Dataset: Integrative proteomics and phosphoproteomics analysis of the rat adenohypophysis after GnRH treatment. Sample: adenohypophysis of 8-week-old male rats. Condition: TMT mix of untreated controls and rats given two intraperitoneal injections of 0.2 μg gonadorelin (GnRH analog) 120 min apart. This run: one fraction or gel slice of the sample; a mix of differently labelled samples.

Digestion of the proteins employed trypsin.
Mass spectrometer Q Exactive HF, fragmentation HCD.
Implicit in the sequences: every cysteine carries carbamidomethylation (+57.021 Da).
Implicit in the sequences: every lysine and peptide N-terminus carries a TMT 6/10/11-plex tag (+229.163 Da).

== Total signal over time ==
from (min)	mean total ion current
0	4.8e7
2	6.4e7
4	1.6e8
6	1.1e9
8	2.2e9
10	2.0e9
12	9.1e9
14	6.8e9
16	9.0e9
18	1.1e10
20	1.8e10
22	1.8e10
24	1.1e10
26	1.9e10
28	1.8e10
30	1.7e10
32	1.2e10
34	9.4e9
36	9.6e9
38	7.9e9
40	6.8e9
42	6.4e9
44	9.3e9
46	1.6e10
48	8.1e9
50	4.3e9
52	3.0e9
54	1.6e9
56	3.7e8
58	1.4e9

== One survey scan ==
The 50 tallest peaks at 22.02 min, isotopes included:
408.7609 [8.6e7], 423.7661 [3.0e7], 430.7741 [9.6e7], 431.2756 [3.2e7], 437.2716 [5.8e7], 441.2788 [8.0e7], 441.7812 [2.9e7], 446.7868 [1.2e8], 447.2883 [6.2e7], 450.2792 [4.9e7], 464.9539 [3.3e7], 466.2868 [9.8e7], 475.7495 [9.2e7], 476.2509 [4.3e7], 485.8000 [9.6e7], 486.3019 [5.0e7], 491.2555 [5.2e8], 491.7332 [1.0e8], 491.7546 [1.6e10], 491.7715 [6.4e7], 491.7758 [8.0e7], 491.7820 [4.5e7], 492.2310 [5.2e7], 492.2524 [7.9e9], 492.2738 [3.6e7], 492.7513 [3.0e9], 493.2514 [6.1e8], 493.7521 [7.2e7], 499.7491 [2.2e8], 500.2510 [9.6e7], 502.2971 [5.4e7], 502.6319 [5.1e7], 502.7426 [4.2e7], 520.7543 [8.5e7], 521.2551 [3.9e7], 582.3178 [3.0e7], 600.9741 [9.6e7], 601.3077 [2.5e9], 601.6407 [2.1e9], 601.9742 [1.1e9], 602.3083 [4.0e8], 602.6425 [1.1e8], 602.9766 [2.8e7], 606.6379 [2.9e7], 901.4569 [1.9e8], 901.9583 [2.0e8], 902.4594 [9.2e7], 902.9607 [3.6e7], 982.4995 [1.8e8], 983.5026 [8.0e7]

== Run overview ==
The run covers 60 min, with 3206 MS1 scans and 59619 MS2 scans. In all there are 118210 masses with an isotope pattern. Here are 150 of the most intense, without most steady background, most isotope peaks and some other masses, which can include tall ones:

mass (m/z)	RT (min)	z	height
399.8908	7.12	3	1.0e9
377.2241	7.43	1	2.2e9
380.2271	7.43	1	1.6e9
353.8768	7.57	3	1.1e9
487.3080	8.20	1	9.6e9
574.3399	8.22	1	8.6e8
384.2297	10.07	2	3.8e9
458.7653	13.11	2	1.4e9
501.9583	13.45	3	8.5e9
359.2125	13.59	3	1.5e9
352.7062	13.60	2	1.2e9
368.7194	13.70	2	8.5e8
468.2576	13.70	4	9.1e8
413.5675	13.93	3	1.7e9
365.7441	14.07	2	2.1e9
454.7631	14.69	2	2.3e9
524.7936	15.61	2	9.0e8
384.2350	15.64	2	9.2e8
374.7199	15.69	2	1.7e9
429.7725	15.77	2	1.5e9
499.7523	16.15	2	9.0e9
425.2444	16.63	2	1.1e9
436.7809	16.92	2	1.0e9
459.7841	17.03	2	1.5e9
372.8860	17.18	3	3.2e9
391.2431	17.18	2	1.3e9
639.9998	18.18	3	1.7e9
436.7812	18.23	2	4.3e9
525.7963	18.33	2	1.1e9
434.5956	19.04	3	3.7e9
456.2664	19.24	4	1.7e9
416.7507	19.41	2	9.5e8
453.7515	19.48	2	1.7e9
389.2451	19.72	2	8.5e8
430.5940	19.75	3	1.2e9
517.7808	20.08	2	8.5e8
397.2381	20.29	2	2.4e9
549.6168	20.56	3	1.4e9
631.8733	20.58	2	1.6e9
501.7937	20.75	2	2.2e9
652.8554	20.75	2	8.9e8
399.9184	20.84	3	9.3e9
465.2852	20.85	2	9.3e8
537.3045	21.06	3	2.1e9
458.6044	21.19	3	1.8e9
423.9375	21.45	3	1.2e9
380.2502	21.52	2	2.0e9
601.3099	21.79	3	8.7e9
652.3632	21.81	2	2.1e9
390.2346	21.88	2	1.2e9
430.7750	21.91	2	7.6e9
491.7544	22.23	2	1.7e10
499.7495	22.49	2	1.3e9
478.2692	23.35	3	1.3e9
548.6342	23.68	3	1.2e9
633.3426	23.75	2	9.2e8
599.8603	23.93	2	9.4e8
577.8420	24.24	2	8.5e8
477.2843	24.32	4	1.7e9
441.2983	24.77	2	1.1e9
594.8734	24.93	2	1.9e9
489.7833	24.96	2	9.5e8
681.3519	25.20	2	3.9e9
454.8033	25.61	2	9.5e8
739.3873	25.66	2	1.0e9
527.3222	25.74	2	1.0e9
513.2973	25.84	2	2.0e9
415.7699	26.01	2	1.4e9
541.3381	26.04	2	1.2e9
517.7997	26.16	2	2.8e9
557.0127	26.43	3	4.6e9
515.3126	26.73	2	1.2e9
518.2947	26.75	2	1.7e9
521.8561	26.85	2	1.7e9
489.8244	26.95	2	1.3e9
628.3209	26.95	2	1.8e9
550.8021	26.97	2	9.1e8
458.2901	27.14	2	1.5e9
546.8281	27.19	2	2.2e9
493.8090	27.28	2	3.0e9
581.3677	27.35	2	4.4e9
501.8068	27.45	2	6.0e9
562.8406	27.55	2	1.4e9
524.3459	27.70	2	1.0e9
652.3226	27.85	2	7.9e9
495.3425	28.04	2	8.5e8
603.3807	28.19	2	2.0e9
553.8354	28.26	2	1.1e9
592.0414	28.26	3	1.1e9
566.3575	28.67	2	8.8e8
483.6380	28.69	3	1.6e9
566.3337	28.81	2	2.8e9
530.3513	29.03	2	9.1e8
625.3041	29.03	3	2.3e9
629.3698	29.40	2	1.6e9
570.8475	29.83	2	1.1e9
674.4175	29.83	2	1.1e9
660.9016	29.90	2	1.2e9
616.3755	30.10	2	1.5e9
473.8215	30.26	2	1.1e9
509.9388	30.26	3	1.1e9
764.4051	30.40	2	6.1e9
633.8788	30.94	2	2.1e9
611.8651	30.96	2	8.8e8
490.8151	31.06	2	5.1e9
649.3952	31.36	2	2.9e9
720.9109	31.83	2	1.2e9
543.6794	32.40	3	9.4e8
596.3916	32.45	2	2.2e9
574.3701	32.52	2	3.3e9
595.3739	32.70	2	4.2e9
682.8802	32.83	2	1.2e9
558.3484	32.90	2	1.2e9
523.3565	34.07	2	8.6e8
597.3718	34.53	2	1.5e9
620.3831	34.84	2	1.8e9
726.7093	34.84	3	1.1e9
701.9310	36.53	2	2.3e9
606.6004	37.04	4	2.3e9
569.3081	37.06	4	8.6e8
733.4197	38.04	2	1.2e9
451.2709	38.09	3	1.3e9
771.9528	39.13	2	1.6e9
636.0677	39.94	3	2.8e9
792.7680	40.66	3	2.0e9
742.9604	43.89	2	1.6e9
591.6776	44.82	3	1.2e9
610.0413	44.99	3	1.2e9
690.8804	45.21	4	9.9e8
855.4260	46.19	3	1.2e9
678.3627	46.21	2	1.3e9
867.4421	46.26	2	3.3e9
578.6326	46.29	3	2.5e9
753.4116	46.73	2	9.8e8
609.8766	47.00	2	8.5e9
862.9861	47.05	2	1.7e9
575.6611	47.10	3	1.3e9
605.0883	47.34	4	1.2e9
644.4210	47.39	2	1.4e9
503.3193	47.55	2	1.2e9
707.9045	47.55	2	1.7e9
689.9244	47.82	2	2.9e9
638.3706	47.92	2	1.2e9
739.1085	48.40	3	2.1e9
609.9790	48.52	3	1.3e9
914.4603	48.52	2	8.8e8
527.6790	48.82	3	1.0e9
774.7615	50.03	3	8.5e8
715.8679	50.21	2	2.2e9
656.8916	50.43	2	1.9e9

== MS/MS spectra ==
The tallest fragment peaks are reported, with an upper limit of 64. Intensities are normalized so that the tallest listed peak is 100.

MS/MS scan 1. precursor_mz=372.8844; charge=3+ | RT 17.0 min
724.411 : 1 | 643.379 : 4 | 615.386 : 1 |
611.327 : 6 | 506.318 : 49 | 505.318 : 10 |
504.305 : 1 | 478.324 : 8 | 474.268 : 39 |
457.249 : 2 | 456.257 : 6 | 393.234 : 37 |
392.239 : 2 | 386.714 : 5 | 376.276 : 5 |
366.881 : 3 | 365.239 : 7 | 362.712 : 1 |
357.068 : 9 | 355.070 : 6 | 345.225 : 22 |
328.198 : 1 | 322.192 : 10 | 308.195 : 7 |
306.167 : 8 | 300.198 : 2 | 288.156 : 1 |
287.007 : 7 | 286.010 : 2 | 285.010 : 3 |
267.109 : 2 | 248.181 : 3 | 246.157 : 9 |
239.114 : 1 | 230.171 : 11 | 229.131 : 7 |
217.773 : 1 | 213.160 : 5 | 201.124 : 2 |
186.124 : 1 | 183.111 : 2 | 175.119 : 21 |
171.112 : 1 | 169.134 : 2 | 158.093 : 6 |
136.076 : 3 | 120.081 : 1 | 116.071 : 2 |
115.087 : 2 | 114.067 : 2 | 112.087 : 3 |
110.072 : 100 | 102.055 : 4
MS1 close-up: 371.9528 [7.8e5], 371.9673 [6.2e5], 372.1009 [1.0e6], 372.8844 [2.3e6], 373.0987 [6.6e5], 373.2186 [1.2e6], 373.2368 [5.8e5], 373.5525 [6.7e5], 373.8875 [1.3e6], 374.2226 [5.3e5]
Matched peaks:
m/z 175.119: y1 +R
m/z 246.157: y2 +A
m/z 345.225: y3 +V
m/z 474.268: y4 +E
m/z 611.327: y5 +H
m/z 306.167: y5++
m/z 724.411: y6 +L
m/z 362.712: y6++
m/z 393.234: b1 +Y
m/z 506.318: b2 +L
m/z 643.379: b3 +H
m/z 322.192: b3++
m/z 386.714: b4++ +E
m/z 158.093: y1-NH3
m/z 229.131: y2-NH3
m/z 328.198: y3-NH3
m/z 456.257: y4-H2O
m/z 365.239: a1
m/z 478.324: a2
m/z 615.386: a3
m/z 366.881: precursor-H2O+++
m/z 171.112: VA internal
m/z 239.114: HE-CO internal
m/z 267.109: HE internal
m/z 102.055: Imm-E
m/z 110.072: Imm-H
m/z 112.087: Imm-R-NH3
m/z 136.076: Imm-Y
m/z 230.171: intact tag
Peptide call: YLHEVAR (confidence 98%)
Protein: Albumin (Alb, P02770) (or a close relative)

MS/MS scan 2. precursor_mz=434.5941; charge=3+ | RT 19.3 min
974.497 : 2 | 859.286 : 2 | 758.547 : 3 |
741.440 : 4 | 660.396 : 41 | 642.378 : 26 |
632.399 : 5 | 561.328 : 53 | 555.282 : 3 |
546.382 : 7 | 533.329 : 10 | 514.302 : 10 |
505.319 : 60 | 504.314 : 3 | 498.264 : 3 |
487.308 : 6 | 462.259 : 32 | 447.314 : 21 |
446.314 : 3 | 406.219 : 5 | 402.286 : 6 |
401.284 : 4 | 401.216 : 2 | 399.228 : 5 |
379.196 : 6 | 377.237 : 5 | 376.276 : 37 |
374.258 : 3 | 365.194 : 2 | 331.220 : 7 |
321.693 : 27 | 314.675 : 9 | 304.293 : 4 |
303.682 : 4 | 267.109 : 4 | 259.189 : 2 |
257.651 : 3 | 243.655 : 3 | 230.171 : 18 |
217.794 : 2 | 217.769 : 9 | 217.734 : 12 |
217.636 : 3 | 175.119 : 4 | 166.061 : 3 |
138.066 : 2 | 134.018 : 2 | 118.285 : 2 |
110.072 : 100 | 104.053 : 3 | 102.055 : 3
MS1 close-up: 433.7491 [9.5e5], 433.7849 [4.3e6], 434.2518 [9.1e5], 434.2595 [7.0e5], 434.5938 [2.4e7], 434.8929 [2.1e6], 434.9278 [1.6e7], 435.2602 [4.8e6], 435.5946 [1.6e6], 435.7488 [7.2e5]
Matched peaks:
m/z 376.276: y1 +K
m/z 505.319: y2 +E
m/z 642.378: y3 +H
m/z 321.693: y3++
m/z 741.440: y4 +V
m/z 331.220: b1 +T
m/z 462.259: b2 +M
m/z 561.328: b3 +V
m/z 660.396: b4 +V
m/z 399.228: b5++ +H
m/z 487.308: y2-H2O
m/z 533.329: a3
m/z 632.399: a4
m/z 267.109: HE internal
m/z 102.055: Imm-E
m/z 104.053: Imm-M
m/z 110.072: Imm-H
m/z 230.171: intact tag
Peptide call: TMVVHEK (confidence 99%)
Protein: Superoxide dismutase [Cu-Zn] (Sod1, P07632)

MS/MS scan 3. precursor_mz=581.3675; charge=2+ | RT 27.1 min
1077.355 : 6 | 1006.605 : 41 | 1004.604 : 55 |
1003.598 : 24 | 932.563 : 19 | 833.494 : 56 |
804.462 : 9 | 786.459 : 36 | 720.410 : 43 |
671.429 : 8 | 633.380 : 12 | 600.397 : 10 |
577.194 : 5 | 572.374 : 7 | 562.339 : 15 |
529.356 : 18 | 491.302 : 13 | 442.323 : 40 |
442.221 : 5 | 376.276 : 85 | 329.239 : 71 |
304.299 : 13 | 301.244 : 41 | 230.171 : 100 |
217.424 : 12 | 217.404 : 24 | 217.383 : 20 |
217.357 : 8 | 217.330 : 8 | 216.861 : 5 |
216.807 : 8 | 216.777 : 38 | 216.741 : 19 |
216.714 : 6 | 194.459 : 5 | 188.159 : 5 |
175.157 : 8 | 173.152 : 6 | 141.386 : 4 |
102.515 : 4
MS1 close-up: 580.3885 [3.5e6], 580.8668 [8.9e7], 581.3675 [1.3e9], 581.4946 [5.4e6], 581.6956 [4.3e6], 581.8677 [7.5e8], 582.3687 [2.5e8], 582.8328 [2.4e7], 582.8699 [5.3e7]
Matched peaks:
m/z 376.276: y1 +K
m/z 491.302: y2 +D
m/z 562.339: y3 +A
m/z 633.380: y4 +A
m/z 720.410: y5 +S
m/z 833.494: y6 +L
m/z 329.239: b1 +V
m/z 442.323: b2 +L
m/z 529.356: b3 +S
m/z 600.397: b4 +A
m/z 671.429: b5 +A
m/z 786.459: b6 +D
m/z 301.244: a1
m/z 230.171: intact tag
Peptide call: VLSAADK (confidence 99%)
Protein: a variant or close relative of Hemoglobin subunit alpha-1/2 (Hba1, P01946)

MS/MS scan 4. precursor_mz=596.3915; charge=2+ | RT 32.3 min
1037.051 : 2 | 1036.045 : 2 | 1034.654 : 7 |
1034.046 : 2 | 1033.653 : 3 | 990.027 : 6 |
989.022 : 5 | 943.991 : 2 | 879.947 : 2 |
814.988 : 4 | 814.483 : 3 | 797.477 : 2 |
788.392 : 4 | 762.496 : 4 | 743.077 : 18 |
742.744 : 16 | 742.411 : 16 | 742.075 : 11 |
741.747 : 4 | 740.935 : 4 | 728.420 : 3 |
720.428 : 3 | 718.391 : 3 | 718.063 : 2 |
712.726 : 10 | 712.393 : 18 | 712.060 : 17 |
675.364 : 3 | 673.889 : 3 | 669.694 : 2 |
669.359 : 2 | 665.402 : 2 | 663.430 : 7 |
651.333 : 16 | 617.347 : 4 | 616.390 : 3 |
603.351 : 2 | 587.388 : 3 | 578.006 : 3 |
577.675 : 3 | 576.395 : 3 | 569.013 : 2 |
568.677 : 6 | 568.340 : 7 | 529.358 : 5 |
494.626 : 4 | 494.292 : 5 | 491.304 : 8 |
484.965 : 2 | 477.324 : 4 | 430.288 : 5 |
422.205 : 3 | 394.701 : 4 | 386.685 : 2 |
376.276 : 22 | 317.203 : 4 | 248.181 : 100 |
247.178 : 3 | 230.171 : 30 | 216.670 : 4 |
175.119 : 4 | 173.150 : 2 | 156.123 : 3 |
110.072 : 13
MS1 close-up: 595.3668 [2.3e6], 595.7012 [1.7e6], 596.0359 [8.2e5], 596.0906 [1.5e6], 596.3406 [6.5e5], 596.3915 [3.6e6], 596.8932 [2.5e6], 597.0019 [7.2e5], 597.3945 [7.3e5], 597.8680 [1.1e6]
Matched peaks:
m/z 376.276: y1 +K
m/z 477.324: y2 +T
m/z 576.395: y3 +V
m/z 663.430: y4 +S
m/z 762.496: y5 +V
m/z 317.203: b1 +S
m/z 430.288: b2 +L
m/z 529.358: b3 +V
m/z 616.390: b4 +S
m/z 587.388: precursor-H2O++
m/z 230.171: intact tag
Peptide call: SLVSVTK (confidence 90%)
Protein: Heat shock protein HSP 90-beta (Hsp90ab1, P34058)

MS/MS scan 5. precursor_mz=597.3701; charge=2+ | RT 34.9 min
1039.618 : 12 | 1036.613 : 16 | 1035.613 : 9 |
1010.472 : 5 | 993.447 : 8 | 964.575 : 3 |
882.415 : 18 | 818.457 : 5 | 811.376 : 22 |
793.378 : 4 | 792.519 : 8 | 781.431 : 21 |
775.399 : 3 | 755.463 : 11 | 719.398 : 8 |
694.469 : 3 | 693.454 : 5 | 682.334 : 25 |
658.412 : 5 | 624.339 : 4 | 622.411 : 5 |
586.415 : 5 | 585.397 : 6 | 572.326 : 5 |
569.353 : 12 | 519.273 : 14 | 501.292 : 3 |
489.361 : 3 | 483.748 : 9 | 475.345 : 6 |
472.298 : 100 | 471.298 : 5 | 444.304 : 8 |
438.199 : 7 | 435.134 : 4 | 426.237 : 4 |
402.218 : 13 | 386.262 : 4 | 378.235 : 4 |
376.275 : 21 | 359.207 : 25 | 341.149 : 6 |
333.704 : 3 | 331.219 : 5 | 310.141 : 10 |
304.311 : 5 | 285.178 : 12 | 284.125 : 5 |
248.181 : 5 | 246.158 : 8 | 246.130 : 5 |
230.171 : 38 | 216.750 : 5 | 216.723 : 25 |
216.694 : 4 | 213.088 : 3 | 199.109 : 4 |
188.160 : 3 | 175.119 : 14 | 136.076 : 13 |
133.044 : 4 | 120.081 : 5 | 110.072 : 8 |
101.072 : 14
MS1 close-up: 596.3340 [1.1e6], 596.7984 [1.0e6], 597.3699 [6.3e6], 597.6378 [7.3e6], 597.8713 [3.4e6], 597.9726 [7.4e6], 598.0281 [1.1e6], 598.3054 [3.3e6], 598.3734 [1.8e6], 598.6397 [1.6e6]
Matched peaks:
m/z 376.275: y1 +K
m/z 475.345: y2 +V
m/z 622.411: y3 +F
m/z 693.454: y4 +A
m/z 792.519: y5 +V
m/z 402.218: b2 +GD
m/z 501.292: b3 +V
m/z 572.326: b4 +A
m/z 719.398: b5 +F
m/z 818.457: b6 +V
m/z 120.081: Imm-F
m/z 230.171: intact tag
Peptide call: GDVAFVK (confidence 90%)
Protein: Serotransferrin (Tf, P12346)
Probable co-eluting peptide: ELPPDQAEYCIAR, 3+, precursor 597.64. Ions: y1 175.119, y2 246.158, b2 472.298, y4 519.273, b3 569.353, y5 682.334, b5 781.431, y6 811.376, y7 882.415, y8 1010.472

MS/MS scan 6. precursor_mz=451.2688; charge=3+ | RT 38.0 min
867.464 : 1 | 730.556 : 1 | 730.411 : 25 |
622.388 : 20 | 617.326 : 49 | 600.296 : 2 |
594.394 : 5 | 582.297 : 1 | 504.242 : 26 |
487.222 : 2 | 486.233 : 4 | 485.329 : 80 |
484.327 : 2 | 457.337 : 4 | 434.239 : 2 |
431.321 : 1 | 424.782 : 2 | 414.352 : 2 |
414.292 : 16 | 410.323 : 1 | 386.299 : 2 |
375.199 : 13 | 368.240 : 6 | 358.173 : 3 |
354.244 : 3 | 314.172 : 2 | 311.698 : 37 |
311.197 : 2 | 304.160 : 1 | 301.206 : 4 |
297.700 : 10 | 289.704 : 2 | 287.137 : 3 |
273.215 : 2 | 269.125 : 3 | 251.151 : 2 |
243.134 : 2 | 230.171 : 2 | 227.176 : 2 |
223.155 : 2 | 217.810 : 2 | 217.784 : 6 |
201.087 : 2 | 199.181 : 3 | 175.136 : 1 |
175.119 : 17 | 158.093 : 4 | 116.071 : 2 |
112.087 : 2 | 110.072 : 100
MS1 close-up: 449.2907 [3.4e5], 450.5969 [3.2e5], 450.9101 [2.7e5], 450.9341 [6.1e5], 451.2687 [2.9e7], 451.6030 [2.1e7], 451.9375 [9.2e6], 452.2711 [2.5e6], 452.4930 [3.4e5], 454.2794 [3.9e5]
Matched peaks:
m/z 175.119: y1 +R
m/z 304.160: y2 +E
m/z 375.199: y3 +A
m/z 504.242: y4 +E
m/z 617.326: y5 +L
m/z 730.411: y6 +L
m/z 867.464: y7 +H
m/z 434.239: y7++
m/z 301.206: b1 +A
m/z 414.292: b2 +L
m/z 485.329: b3 +A
m/z 622.388: b4 +H
m/z 311.698: b4++
m/z 368.240: b5++ +L
m/z 424.782: b6++ +L
m/z 158.093: y1-NH3
m/z 287.137: y2-NH3
m/z 358.173: y3-NH3
m/z 486.233: y4-H2O
m/z 600.296: y5-NH3
m/z 273.215: a1
m/z 386.299: a2
m/z 457.337: a3
m/z 594.394: a4
m/z 199.181: LL-CO internal
m/z 201.087: EA internal
m/z 223.155: HL-CO internal
m/z 227.176: LL internal
m/z 243.134: LE internal
m/z 251.151: HL internal
m/z 314.172: LEA internal
m/z 110.072: Imm-H
m/z 112.087: Imm-R-NH3
m/z 230.171: intact tag
Peptide call: ALAHLLEAER (confidence 99%)
Protein: ProSAAS (Pcsk1n, Q9QXU9)

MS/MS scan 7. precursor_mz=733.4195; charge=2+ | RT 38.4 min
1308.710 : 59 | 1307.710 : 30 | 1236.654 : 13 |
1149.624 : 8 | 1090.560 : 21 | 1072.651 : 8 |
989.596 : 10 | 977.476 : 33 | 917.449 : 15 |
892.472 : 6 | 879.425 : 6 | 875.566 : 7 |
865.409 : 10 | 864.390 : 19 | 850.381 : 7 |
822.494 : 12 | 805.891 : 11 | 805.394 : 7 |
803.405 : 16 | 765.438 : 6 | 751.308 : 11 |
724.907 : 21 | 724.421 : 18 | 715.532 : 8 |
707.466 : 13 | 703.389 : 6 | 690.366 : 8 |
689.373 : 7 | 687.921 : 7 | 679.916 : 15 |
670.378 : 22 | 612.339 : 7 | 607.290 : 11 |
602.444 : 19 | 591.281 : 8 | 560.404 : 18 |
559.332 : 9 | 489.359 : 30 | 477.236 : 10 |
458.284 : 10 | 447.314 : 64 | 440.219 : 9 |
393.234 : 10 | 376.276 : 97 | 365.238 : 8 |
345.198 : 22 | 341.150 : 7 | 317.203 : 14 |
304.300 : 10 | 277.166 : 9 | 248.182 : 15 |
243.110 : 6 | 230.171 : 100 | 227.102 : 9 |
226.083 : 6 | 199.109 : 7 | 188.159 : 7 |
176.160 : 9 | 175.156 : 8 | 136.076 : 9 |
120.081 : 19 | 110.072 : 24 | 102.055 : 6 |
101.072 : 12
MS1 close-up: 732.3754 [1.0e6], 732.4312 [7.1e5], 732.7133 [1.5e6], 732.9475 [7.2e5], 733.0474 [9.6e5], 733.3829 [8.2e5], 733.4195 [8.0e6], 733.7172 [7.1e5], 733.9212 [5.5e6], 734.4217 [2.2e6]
Matched peaks:
m/z 376.276: y1 +K
m/z 489.359: y2 +L
m/z 602.444: y3 +L
m/z 715.532: y4 +L
m/z 875.566: y5 +C
m/z 989.596: y6 +N
m/z 1149.624: y7 +C
m/z 317.203: b1 +S
m/z 477.236: b2 +C
m/z 591.281: b3 +N
m/z 751.308: b4 +C
m/z 864.390: b5 +L
m/z 977.476: b6 +L
m/z 1090.560: b7 +L
m/z 724.421: precursor-H2O++
m/z 724.907: precursor-NH3++
m/z 230.171: intact tag
Peptide call: SCNCLLLK (confidence 99%)
Protein: Alpha-enolase (Eno1, P04764)

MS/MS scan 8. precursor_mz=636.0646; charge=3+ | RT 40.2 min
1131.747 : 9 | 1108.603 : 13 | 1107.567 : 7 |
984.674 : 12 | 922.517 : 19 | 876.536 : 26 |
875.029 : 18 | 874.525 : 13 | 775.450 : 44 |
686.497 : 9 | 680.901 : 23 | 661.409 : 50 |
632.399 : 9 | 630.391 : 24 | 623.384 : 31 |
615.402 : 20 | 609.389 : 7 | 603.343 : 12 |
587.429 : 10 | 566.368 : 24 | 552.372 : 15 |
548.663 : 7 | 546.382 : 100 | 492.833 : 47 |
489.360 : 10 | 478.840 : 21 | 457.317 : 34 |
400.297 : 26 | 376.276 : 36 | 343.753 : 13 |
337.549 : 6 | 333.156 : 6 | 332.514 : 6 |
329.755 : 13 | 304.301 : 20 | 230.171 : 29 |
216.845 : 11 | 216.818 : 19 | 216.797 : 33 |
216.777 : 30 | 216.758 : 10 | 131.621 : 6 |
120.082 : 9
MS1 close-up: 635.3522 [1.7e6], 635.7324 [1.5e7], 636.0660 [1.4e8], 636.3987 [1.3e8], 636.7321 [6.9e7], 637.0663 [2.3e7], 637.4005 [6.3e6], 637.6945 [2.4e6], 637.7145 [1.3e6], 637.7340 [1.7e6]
Matched peaks:
m/z 376.276: y1 +K
m/z 489.360: y2 +L
m/z 546.382: y3 +G
m/z 661.409: y4 +D
m/z 775.450: y5 +N
m/z 922.517: y6 +F
m/z 587.429: b1 +K
m/z 686.497: b2 +V
m/z 343.753: b2++
m/z 400.297: b3++ +I
m/z 457.317: b4++ +N
m/z 984.674: b5 +A
m/z 492.833: b5++
m/z 566.368: b6++ +F
m/z 623.384: b7++ +N
m/z 680.901: b8++ +D
m/z 630.391: precursor-NH3+++
m/z 333.156: NAF internal
m/z 120.082: Imm-F
m/z 230.171: intact tag
Peptide call: KVINAFNDGLK (confidence 99%)
Protein: Hemoglobin subunit beta-1 (Hbb, P02091) (or a close relative)

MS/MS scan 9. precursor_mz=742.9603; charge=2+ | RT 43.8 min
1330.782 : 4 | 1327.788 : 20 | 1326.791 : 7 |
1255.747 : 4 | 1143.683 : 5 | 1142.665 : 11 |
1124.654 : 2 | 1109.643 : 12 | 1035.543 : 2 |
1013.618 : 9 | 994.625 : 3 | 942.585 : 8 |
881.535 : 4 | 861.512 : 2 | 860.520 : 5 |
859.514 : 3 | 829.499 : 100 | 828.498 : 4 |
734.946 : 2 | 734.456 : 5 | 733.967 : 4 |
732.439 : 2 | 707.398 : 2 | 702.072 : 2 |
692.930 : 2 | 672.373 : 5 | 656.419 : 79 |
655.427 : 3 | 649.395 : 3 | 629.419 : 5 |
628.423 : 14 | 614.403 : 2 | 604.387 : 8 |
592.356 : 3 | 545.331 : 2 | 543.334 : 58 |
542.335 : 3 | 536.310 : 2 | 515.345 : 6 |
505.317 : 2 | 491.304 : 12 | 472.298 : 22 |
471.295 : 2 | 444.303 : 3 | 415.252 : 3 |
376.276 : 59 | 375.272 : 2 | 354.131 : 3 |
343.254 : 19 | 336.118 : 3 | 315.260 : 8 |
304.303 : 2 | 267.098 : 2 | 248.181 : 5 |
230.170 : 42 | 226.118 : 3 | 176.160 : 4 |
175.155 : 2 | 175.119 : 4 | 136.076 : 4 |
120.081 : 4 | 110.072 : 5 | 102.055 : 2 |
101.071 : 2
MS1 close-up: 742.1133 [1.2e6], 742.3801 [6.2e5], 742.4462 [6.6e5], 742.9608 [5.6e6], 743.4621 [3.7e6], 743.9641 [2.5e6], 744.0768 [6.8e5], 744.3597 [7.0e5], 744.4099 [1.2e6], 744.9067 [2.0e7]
Matched peaks:
m/z 376.276: y1 +K
m/z 491.304: y2 +D
m/z 604.387: y3 +I
m/z 829.499: y5 +PQ
m/z 415.252: y5++
m/z 942.585: y6 +I
m/z 1013.618: y7 +A
m/z 1142.665: y8 +E
m/z 343.254: b1 +I
m/z 472.298: b2 +E
m/z 543.334: b3 +A
m/z 656.419: b4 +I
m/z 881.535: b6 +PQ
m/z 1109.643: b8 +ID
m/z 1124.654: y8-H2O
m/z 315.260: a1
m/z 444.303: a2
m/z 515.345: a3
m/z 628.423: a4
m/z 226.118: PQ internal
m/z 101.071: Imm-Q
m/z 102.055: Imm-E
m/z 230.170: intact tag
Peptide call: IEAIPQIDK (confidence 99%)
Protein: Glutathione S-transferase class-mu 26 kDa isozyme (P08515, Schistosoma japonicum)

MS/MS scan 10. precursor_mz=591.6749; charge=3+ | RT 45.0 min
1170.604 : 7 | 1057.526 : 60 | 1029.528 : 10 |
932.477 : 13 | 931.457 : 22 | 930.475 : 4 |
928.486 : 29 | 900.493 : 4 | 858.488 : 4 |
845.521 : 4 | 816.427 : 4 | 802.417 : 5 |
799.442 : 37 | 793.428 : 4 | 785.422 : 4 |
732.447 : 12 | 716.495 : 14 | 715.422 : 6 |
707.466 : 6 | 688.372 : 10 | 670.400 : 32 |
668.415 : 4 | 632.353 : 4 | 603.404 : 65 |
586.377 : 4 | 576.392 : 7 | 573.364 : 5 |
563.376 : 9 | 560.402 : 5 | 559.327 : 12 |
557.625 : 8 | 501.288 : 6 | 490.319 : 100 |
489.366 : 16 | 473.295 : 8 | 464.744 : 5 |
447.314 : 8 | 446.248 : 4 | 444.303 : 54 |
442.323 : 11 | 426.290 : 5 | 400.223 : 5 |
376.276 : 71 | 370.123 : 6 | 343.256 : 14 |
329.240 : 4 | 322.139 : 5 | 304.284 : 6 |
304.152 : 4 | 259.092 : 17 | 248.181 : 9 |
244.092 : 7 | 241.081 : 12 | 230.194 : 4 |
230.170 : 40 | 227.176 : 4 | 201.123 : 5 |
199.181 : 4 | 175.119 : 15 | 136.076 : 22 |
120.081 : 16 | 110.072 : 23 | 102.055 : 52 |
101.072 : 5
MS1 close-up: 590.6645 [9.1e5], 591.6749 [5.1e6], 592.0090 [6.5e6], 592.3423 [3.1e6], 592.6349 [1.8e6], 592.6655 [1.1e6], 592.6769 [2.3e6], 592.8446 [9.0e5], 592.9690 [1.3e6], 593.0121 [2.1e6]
Matched peaks:
m/z 376.276: y1 +K
m/z 490.319: y2 +N
m/z 603.404: y3 +L
m/z 716.495: y4 +I
m/z 845.521: y5 +E
m/z 343.256: b1 +L
m/z 444.303: b2 +T
m/z 670.400: b4 +PE
m/z 799.442: b5 +E
m/z 928.486: b6 +E
m/z 1057.526: b7 +E
m/z 1170.604: b8 +I
m/z 473.295: y2-NH3
m/z 586.377: y3-NH3
m/z 426.290: b2-H2O
m/z 900.493: a6
m/z 1029.528: a7
m/z 199.181: IL-CO internal
m/z 227.176: IL internal
m/z 241.081: EE-H2O internal
m/z 259.092: EE internal
m/z 102.055: Imm-E
m/z 230.170: intact tag
Peptide call: LTPEEEEILNK (confidence 99%)
Protein: Small ribosomal subunit protein eS8 (Rps8, P62243)

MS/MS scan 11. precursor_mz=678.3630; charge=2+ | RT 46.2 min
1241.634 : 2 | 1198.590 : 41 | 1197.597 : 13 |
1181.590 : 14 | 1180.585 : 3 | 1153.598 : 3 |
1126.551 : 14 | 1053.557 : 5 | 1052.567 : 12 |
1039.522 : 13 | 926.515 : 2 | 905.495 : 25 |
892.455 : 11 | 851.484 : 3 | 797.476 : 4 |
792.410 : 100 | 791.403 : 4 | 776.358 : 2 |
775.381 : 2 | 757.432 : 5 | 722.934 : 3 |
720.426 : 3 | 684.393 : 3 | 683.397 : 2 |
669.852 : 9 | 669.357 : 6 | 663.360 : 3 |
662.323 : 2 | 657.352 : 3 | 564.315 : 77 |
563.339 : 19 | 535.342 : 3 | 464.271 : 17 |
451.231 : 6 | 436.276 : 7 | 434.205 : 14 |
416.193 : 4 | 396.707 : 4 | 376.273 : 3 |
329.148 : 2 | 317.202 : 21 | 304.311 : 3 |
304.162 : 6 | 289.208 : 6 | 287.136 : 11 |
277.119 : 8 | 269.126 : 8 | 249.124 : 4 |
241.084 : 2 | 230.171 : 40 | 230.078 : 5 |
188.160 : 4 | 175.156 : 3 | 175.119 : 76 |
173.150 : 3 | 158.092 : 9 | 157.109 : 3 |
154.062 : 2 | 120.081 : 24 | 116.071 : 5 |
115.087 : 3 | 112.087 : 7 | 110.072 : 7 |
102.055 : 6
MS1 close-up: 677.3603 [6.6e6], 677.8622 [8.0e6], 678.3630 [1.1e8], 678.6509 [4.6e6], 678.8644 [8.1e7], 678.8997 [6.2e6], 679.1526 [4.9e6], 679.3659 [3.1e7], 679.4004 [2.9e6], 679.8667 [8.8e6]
Matched peaks:
m/z 175.119: y1 +R
m/z 304.162: y2 +E
m/z 451.231: y3 +F
m/z 564.315: y4 +I
m/z 892.455: y7 +VND
m/z 1039.522: y8 +F
m/z 317.202: b1 +S
m/z 464.271: b2 +F
m/z 563.339: b3 +V
m/z 792.410: b5 +ND
m/z 905.495: b6 +I
m/z 1052.567: b7 +F
m/z 157.109: y1-H2O
m/z 158.092: y1-NH3
m/z 287.136: y2-NH3
m/z 434.205: y3-NH3
m/z 776.358: y6-NH3
m/z 775.381: b5-NH3
m/z 289.208: a1
m/z 436.276: a2
m/z 535.342: a3
m/z 669.357: precursor-H2O++
m/z 669.852: precursor-NH3++
m/z 230.078: ND internal
m/z 249.124: FE-CO internal
m/z 277.119: FE internal
m/z 329.148: VND internal
m/z 102.055: Imm-E
m/z 112.087: Imm-R-NH3
m/z 120.081: Imm-F
m/z 230.171: intact tag
Peptide call: SFVNDIFER (confidence 99%)
Protein: Histone H2B type 1 (Q00715)

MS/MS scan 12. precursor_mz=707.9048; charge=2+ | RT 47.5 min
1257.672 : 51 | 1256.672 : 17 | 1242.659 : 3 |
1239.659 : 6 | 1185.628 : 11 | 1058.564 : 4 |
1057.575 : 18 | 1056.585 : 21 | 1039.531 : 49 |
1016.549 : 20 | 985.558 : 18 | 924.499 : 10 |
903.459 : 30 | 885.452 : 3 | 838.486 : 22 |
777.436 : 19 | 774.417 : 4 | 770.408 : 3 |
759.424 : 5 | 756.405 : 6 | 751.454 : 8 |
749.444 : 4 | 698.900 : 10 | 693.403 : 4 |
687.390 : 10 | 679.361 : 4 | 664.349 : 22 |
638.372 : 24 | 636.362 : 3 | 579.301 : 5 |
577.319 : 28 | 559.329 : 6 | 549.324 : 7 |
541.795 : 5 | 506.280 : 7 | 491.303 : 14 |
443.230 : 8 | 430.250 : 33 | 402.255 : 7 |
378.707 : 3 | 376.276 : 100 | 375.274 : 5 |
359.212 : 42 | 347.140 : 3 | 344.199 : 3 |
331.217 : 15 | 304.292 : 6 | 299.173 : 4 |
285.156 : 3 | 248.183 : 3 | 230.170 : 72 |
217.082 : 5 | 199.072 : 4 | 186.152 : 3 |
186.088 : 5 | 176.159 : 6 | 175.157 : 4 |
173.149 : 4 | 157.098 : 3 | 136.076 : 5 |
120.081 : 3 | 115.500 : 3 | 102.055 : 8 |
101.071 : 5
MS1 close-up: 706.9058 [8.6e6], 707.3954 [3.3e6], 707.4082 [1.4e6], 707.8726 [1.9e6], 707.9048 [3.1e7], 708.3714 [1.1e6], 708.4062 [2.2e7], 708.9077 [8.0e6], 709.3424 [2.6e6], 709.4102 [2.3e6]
Matched peaks:
m/z 376.276: y1 +K
m/z 491.303: y2 +D
m/z 638.372: y3 +F
m/z 751.454: y4 +L
m/z 838.486: y5 +S
m/z 985.558: y6 +F
m/z 1056.585: y7 +A
m/z 359.212: b1 +E
m/z 430.250: b2 +A
m/z 577.319: b3 +F
m/z 664.349: b4 +S
m/z 777.436: b5 +L
m/z 924.499: b6 +F
m/z 1039.531: b7 +D
m/z 759.424: b5-H2O
m/z 331.217: a1
m/z 402.255: a2
m/z 549.324: a3
m/z 749.444: a5
m/z 698.900: precursor-H2O++
m/z 102.055: Imm-E
m/z 120.081: Imm-F
m/z 230.170: intact tag
Peptide call: EAFSLFDK (confidence 99%)
Protein: Calmodulin-1 (Calm1, P0DP29) (or a close relative)

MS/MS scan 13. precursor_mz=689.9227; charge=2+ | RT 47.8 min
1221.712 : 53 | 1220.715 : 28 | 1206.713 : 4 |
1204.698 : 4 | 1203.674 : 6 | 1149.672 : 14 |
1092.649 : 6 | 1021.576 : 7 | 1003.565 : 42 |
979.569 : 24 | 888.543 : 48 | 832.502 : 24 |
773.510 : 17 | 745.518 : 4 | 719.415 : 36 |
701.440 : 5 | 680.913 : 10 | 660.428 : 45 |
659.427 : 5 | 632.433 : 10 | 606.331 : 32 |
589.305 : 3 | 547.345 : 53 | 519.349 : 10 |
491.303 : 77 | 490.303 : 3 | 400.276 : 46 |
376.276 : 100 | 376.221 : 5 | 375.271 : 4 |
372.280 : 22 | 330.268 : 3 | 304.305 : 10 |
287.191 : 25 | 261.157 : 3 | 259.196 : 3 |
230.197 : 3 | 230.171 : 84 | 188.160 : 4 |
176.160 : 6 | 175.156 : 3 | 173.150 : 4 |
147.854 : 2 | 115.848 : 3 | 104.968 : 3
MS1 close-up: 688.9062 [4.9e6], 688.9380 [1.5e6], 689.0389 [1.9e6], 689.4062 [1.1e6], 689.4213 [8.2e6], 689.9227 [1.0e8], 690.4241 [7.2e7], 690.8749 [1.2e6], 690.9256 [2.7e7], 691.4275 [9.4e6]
Matched peaks:
m/z 376.276: y1 +K
m/z 491.303: y2 +D
m/z 606.331: y3 +D
m/z 719.415: y4 +I
m/z 832.502: y5 +I
m/z 979.569: y6 +F
m/z 1092.649: y7 +L
m/z 287.191: b1 +G
m/z 400.276: b2 +L
m/z 547.345: b3 +F
m/z 660.428: b4 +I
m/z 773.510: b5 +I
m/z 888.543: b6 +D
m/z 1003.565: b7 +D
m/z 589.305: y3-NH3
m/z 259.196: a1
m/z 372.280: a2
m/z 519.349: a3
m/z 632.433: a4
m/z 745.518: a5
m/z 680.913: precursor-H2O++
m/z 230.171: intact tag
Peptide call: GLFIIDDK (confidence 90%) / GLFLIDDK (confidence 10%)
The I/L forms fit the peaks equally well.
Protein: Peroxiredoxin-1 (Prdx1, Q63716) (or a close relative)

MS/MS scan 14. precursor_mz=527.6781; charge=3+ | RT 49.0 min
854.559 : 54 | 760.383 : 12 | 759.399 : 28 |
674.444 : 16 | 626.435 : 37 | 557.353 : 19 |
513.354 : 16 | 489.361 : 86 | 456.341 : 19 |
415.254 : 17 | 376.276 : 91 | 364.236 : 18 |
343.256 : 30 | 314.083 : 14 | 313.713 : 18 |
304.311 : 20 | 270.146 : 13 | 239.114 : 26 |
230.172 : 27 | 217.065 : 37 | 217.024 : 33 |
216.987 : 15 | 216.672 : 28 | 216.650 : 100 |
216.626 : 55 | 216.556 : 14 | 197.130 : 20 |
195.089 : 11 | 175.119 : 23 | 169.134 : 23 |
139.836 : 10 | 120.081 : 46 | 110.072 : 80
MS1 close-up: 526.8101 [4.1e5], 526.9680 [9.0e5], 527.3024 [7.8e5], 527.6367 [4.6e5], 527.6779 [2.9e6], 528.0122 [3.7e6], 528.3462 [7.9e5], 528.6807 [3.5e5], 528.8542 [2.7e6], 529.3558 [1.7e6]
Matched peaks:
m/z 376.276: y1 +K
m/z 489.361: y2 +L
m/z 313.713: y3++ +H
m/z 364.236: y4++ +T
m/z 343.256: b1 +I
m/z 456.341: b2 +L
m/z 513.354: b3 +G
m/z 626.435: b4 +L
m/z 854.559: b6 +LD
m/z 239.114: TH internal
m/z 110.072: Imm-H
m/z 230.172: intact tag
Peptide call: ILGLLDTHLK (confidence 99%)
Protein: Elongation factor 1-gamma (Eef1g, Q68FR6)

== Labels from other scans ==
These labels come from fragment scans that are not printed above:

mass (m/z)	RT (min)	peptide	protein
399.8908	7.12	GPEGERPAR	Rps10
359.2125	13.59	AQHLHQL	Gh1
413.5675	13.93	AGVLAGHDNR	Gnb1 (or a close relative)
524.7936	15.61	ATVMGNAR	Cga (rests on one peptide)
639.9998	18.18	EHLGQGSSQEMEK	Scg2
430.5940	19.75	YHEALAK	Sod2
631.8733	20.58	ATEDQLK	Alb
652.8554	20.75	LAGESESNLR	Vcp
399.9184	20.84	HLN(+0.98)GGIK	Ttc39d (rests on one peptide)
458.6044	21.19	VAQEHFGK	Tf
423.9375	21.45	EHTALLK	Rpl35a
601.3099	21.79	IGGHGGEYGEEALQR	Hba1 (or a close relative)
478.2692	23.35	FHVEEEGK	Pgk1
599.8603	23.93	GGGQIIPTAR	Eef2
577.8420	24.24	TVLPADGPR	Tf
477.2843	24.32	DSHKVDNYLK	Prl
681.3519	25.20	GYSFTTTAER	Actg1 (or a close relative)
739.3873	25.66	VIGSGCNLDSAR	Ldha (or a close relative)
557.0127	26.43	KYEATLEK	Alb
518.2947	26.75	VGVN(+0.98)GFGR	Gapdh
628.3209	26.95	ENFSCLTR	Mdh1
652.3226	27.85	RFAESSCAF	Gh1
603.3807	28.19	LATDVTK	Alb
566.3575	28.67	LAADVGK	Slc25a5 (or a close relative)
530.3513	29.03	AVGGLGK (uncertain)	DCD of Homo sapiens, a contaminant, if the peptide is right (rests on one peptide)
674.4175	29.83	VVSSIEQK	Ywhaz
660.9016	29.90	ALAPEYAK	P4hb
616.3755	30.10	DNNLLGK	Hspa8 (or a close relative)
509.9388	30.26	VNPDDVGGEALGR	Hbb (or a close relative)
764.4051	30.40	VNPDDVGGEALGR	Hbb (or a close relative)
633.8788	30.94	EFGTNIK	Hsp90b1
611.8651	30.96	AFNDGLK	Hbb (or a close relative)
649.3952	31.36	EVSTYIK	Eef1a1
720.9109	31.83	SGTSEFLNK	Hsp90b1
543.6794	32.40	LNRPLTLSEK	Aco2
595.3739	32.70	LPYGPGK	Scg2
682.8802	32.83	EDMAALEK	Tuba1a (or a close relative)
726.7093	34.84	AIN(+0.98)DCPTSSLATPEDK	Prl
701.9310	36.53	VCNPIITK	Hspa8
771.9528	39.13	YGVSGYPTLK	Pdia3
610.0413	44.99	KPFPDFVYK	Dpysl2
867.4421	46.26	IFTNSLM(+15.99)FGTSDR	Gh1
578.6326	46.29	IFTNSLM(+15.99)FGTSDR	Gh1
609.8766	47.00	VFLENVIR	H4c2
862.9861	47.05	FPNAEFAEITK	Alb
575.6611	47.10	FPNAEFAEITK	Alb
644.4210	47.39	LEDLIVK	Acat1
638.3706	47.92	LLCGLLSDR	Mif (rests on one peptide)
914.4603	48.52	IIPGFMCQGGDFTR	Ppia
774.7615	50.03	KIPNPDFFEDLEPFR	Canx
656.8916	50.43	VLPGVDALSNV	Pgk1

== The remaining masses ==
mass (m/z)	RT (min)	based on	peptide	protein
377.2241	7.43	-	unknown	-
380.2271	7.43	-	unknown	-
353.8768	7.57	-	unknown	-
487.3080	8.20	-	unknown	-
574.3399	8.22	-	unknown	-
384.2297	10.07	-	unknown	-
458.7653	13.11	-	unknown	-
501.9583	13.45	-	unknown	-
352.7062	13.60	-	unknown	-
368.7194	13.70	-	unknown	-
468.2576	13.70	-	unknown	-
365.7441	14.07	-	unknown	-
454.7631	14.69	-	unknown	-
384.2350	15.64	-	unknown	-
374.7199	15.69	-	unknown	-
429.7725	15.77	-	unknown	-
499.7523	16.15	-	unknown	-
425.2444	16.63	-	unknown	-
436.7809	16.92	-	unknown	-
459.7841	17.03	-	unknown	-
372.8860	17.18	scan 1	YLHEVAR	Alb (or a close relative)
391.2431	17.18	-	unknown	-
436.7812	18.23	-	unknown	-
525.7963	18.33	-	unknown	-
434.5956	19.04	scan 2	TMVVHEK	Sod1
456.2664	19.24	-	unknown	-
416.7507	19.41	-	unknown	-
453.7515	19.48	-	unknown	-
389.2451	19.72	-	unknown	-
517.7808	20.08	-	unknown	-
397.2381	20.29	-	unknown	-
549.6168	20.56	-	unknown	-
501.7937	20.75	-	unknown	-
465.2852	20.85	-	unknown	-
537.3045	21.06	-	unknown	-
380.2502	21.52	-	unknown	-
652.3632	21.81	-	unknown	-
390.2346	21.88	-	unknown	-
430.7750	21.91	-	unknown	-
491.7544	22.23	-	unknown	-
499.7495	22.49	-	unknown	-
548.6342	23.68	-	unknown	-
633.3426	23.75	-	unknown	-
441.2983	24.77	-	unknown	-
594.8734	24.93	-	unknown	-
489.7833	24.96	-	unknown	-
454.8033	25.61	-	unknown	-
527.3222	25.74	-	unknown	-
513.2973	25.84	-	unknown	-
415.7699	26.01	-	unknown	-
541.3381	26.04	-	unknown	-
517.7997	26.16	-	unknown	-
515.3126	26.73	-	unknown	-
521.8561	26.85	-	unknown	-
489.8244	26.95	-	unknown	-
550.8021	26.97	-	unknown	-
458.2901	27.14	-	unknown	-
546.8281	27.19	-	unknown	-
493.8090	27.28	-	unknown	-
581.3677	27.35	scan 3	VLSAADK	a variant or close relative of Hba1
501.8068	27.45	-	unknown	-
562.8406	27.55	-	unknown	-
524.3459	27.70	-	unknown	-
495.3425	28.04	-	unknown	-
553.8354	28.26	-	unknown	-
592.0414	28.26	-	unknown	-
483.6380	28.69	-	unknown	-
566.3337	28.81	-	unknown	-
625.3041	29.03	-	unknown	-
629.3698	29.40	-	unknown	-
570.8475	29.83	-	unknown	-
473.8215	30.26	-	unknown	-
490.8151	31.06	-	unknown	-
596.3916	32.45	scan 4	SLVSVTK	Hsp90ab1
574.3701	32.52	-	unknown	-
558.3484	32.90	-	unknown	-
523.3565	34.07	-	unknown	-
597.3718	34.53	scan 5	GDVAFVK	Tf
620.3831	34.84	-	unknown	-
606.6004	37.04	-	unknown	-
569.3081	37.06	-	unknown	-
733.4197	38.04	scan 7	SCNCLLLK	Eno1
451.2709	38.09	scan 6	ALAHLLEAER	Pcsk1n
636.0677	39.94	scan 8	KVINAFNDGLK	Hbb (or a close relative)
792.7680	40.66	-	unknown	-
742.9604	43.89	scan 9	IEAIPQIDK	Glutathione S-transferase class-mu 26 kDa isozyme (P08515)
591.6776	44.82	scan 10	LTPEEEEILNK	Rps8
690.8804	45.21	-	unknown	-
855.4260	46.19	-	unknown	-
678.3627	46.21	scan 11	SFVNDIFER	Histone H2B type 1 (Q00715)
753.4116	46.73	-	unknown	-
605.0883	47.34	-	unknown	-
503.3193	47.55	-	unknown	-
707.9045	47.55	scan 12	EAFSLFDK	Calm1 (or a close relative)
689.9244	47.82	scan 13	GLFIIDDK	Prdx1 (or a close relative)
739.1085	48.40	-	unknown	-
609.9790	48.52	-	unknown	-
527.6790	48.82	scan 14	ILGLLDTHLK	Eef1g
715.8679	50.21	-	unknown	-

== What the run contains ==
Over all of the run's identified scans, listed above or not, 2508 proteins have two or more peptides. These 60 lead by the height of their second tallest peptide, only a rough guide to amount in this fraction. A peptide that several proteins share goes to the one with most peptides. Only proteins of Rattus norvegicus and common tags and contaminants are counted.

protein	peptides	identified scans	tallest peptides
Hemoglobin subunit alpha-1/2 (Hba1, P01946)	18	92	8.7e9 4.4e9 3.9e8
Actin, cytoplasmic 2 (Actg1, P63259)	21	42	5.4e9 3.9e9 2.1e9
Albumin (Alb, P02770)	37	119	4.6e9 3.3e9 3.2e9
Hemoglobin subunit beta-1 (Hbb, P02091)	14	81	6.1e9 2.8e9 8.8e8
Somatotropin (Gh1, P01244)	20	117	7.9e9 2.5e9 1.5e9
Secretogranin-2 (Scg2, P10362)	21	92	4.2e9 1.7e9 8.3e8
Serotransferrin (Tf, P12346)	13	23	1.8e9 1.5e9 8.5e8
Heat shock cognate 71 kDa protein (Hspa8, P63018)	12	22	2.3e9 1.5e9 3.3e8
Phosphoglycerate kinase 1 (Pgk1, P16617)	11	24	1.9e9 1.3e9 3.7e8
Endoplasmin (Hsp90b1, Q66HD0)	14	47	2.1e9 1.2e9 7.8e8
Alpha-enolase (Eno1, P04764)	9	16	1.9e9 1.2e9 5.0e8
Prolactin (Prl, P01237)	25	72	1.7e9 1.1e9 1.7e8
Dihydropyrimidinase-related protein 2 (Dpysl2, P47942)	9	24	1.2e9 8.9e8 1.2e8
Peroxiredoxin-1 (Prdx1, Q63716)	4	11	2.9e9 8.3e8 1.1e8
Protein disulfide-isomerase A3 (Pdia3, P11598)	15	34	1.6e9 7.3e8 3.5e8
Transitional endoplasmic reticulum ATPase (Vcp, P46462)	14	19	8.9e8 7.1e8 2.0e8
Eukaryotic initiation factor 4A-II (Eif4a2, Q5RKI1)	10	17	8.3e8 7.0e8 4.6e8
Maltose/maltodextrin-binding periplasmic protein (malE, P0AEX9, Escherichia coli)	15	30	7.8e8 6.6e8 9.6e7
Aconitate hydratase, mitochondrial (Aco2, Q9ER34)	19	33	9.4e8 6.4e8 4.1e8
Small ribosomal subunit protein uS2 (Rpsa, P38983)	3	11	8.0e8 6.4e8 1.1e8
Calmodulin-1 (Calm1, P0DP29)	5	16	1.7e9 6.3e8 4.0e8
Acetyl-CoA acetyltransferase, mitochondrial (Acat1, P17764)	3	9	1.4e9 5.9e8 2.5e7
Elongation factor 2 (Eef2, P05197)	17	32	9.4e8 5.6e8 3.6e8
Cofilin-1 (Cfl1, P45592)	5	10	5.8e8 5.6e8 1.1e8
Protein disulfide-isomerase (P4hb, P04785)	8	17	1.2e9 5.5e8 1.9e8
Stress-70 protein, mitochondrial (Hspa9, P48721)	10	15	7.6e8 5.5e8 1.0e8
Heterogeneous nuclear ribonucleoproteins A2/B1 (Hnrnpa2b1, A7VJC2)	8	23	8.4e8 5.3e8 1.2e8
Rab GDP dissociation inhibitor alpha (Gdi1, P50398)	11	26	6.9e8 5.2e8 3.8e8
Prelamin-A/C (Lmna, P48679)	9	15	7.9e8 5.2e8 2.5e8
Glucosidase 2 subunit beta (Prkcsh, F7EM53)	5	12	7.6e8 5.0e8 4.1e7
Annexin A2 (Anxa2, Q07936)	5	11	6.8e8 5.0e8 3.3e8
Ras-related protein Rab-1A (Rab1A, Q6NYB7)	6	17	4.9e8 4.5e8 7.9e7
Heat shock protein HSP 90-beta (Hsp90ab1, P34058)	22	55	2.2e9 4.3e8 2.8e8
ADP/ATP translocase 2 (Slc25a5, Q09073)	7	13	8.8e8 4.1e8 3.2e8
Large ribosomal subunit protein uL2 (Rpl8, P62919)	6	9	4.9e8 4.0e8 4.2e6
Small ribosomal subunit protein eS10 (Rps10, P63326)	4	12	1.0e9 3.9e8 3.3e8
RNA-binding protein FUS (Fus, F7FDP3)	4	7	6.2e8 3.7e8 5.9e7
Transketolase (Tkt, P50137)	7	19	5.0e8 3.6e8 3.6e7
ATP synthase F(1) complex subunit alpha, mitochondrial (Atp5f1a, P15999)	7	13	5.1e8 3.6e8 4.4e7
Aldo-keto reductase family 1 member B1 (Akr1b1, P07943)	4	6	5.7e8 3.5e8 1.2e7
Gamma-enolase (Eno2, P07323)	9	12	8.2e8 3.4e8 2.1e7
Clathrin heavy chain 1 (Cltc, P11442)	21	35	4.9e8 3.3e8 3.2e8
Ubiquitin-like modifier-activating enzyme 1 (Uba1, Q5U300)	14	35	3.4e8 3.3e8 2.3e8
Superoxide dismutase [Cu-Zn] (Sod1, P07632)	4	18	3.7e9 3.2e8 4.2e7
Small ribosomal subunit protein uS3 (Rps3, P62909)	6	10	5.9e8 3.2e8 3.8e7
Tubulin alpha-1A chain (Tuba1a, P68370) (or a close relative)	8	37	1.2e9 3.0e8 5.2e7
Large ribosomal subunit protein eL15 (Rpl15, P61314)	2	4	4.0e8 2.9e8
Eukaryotic translation initiation factor 5A-1 (Eif5a, Q3T1J1)	3	11	4.1e8 2.8e8 1.9e6
Dolichyl-diphosphooligosaccharide--protein glycosyltransferase subunit 2 (Rpn2, P25235)	6	17	2.8e8 2.7e8 8.7e7
ATP synthase F(1) complex subunit epsilon, mitochondrial (Atp5f1e, P29418)	2	4	2.8e8 2.7e8
Heat shock protein HSP 90-alpha (Hsp90aa1, P82995)	10	23	2.8e8 2.5e8 2.2e8
Protein transport protein Sec31A (Sec31a, Q9Z2Q1)	8	12	2.9e8 2.5e8 2.1e8
Pro-opiomelanocortin (Pomc, P01194)	6	13	4.6e8 2.4e8 2.6e7
Guanine nucleotide-binding protein G(o) subunit alpha (Gnao1, P59215)	3	8	3.7e8 2.4e8 1.5e8
Probable ATP-dependent RNA helicase DDX5 (Ddx5, A0A8I6G4Y3)	5	7	3.0e8 2.4e8 2.1e8
Dolichyl-diphosphooligosaccharide--protein glycosyltransferase subunit STT3A (Stt3a, A0A8I6AND0)	3	5	3.2e8 2.4e8 1.4e8
Profilin-1 (Pfn1, P62963)	8	19	2.3e8 2.3e8 1.3e8
Annexin A5 (Anxa5, P14668)	8	17	4.0e8 2.3e8 5.7e7
Sarcoplasmic/endoplasmic reticulum calcium ATPase 2 (Atp2a2, P11507)	10	16	2.8e8 2.3e8 1.6e8
Eukaryotic translation initiation factor 4H (Eif4h, Q5XI72)	3	4	2.9e8 2.2e8 8.2e6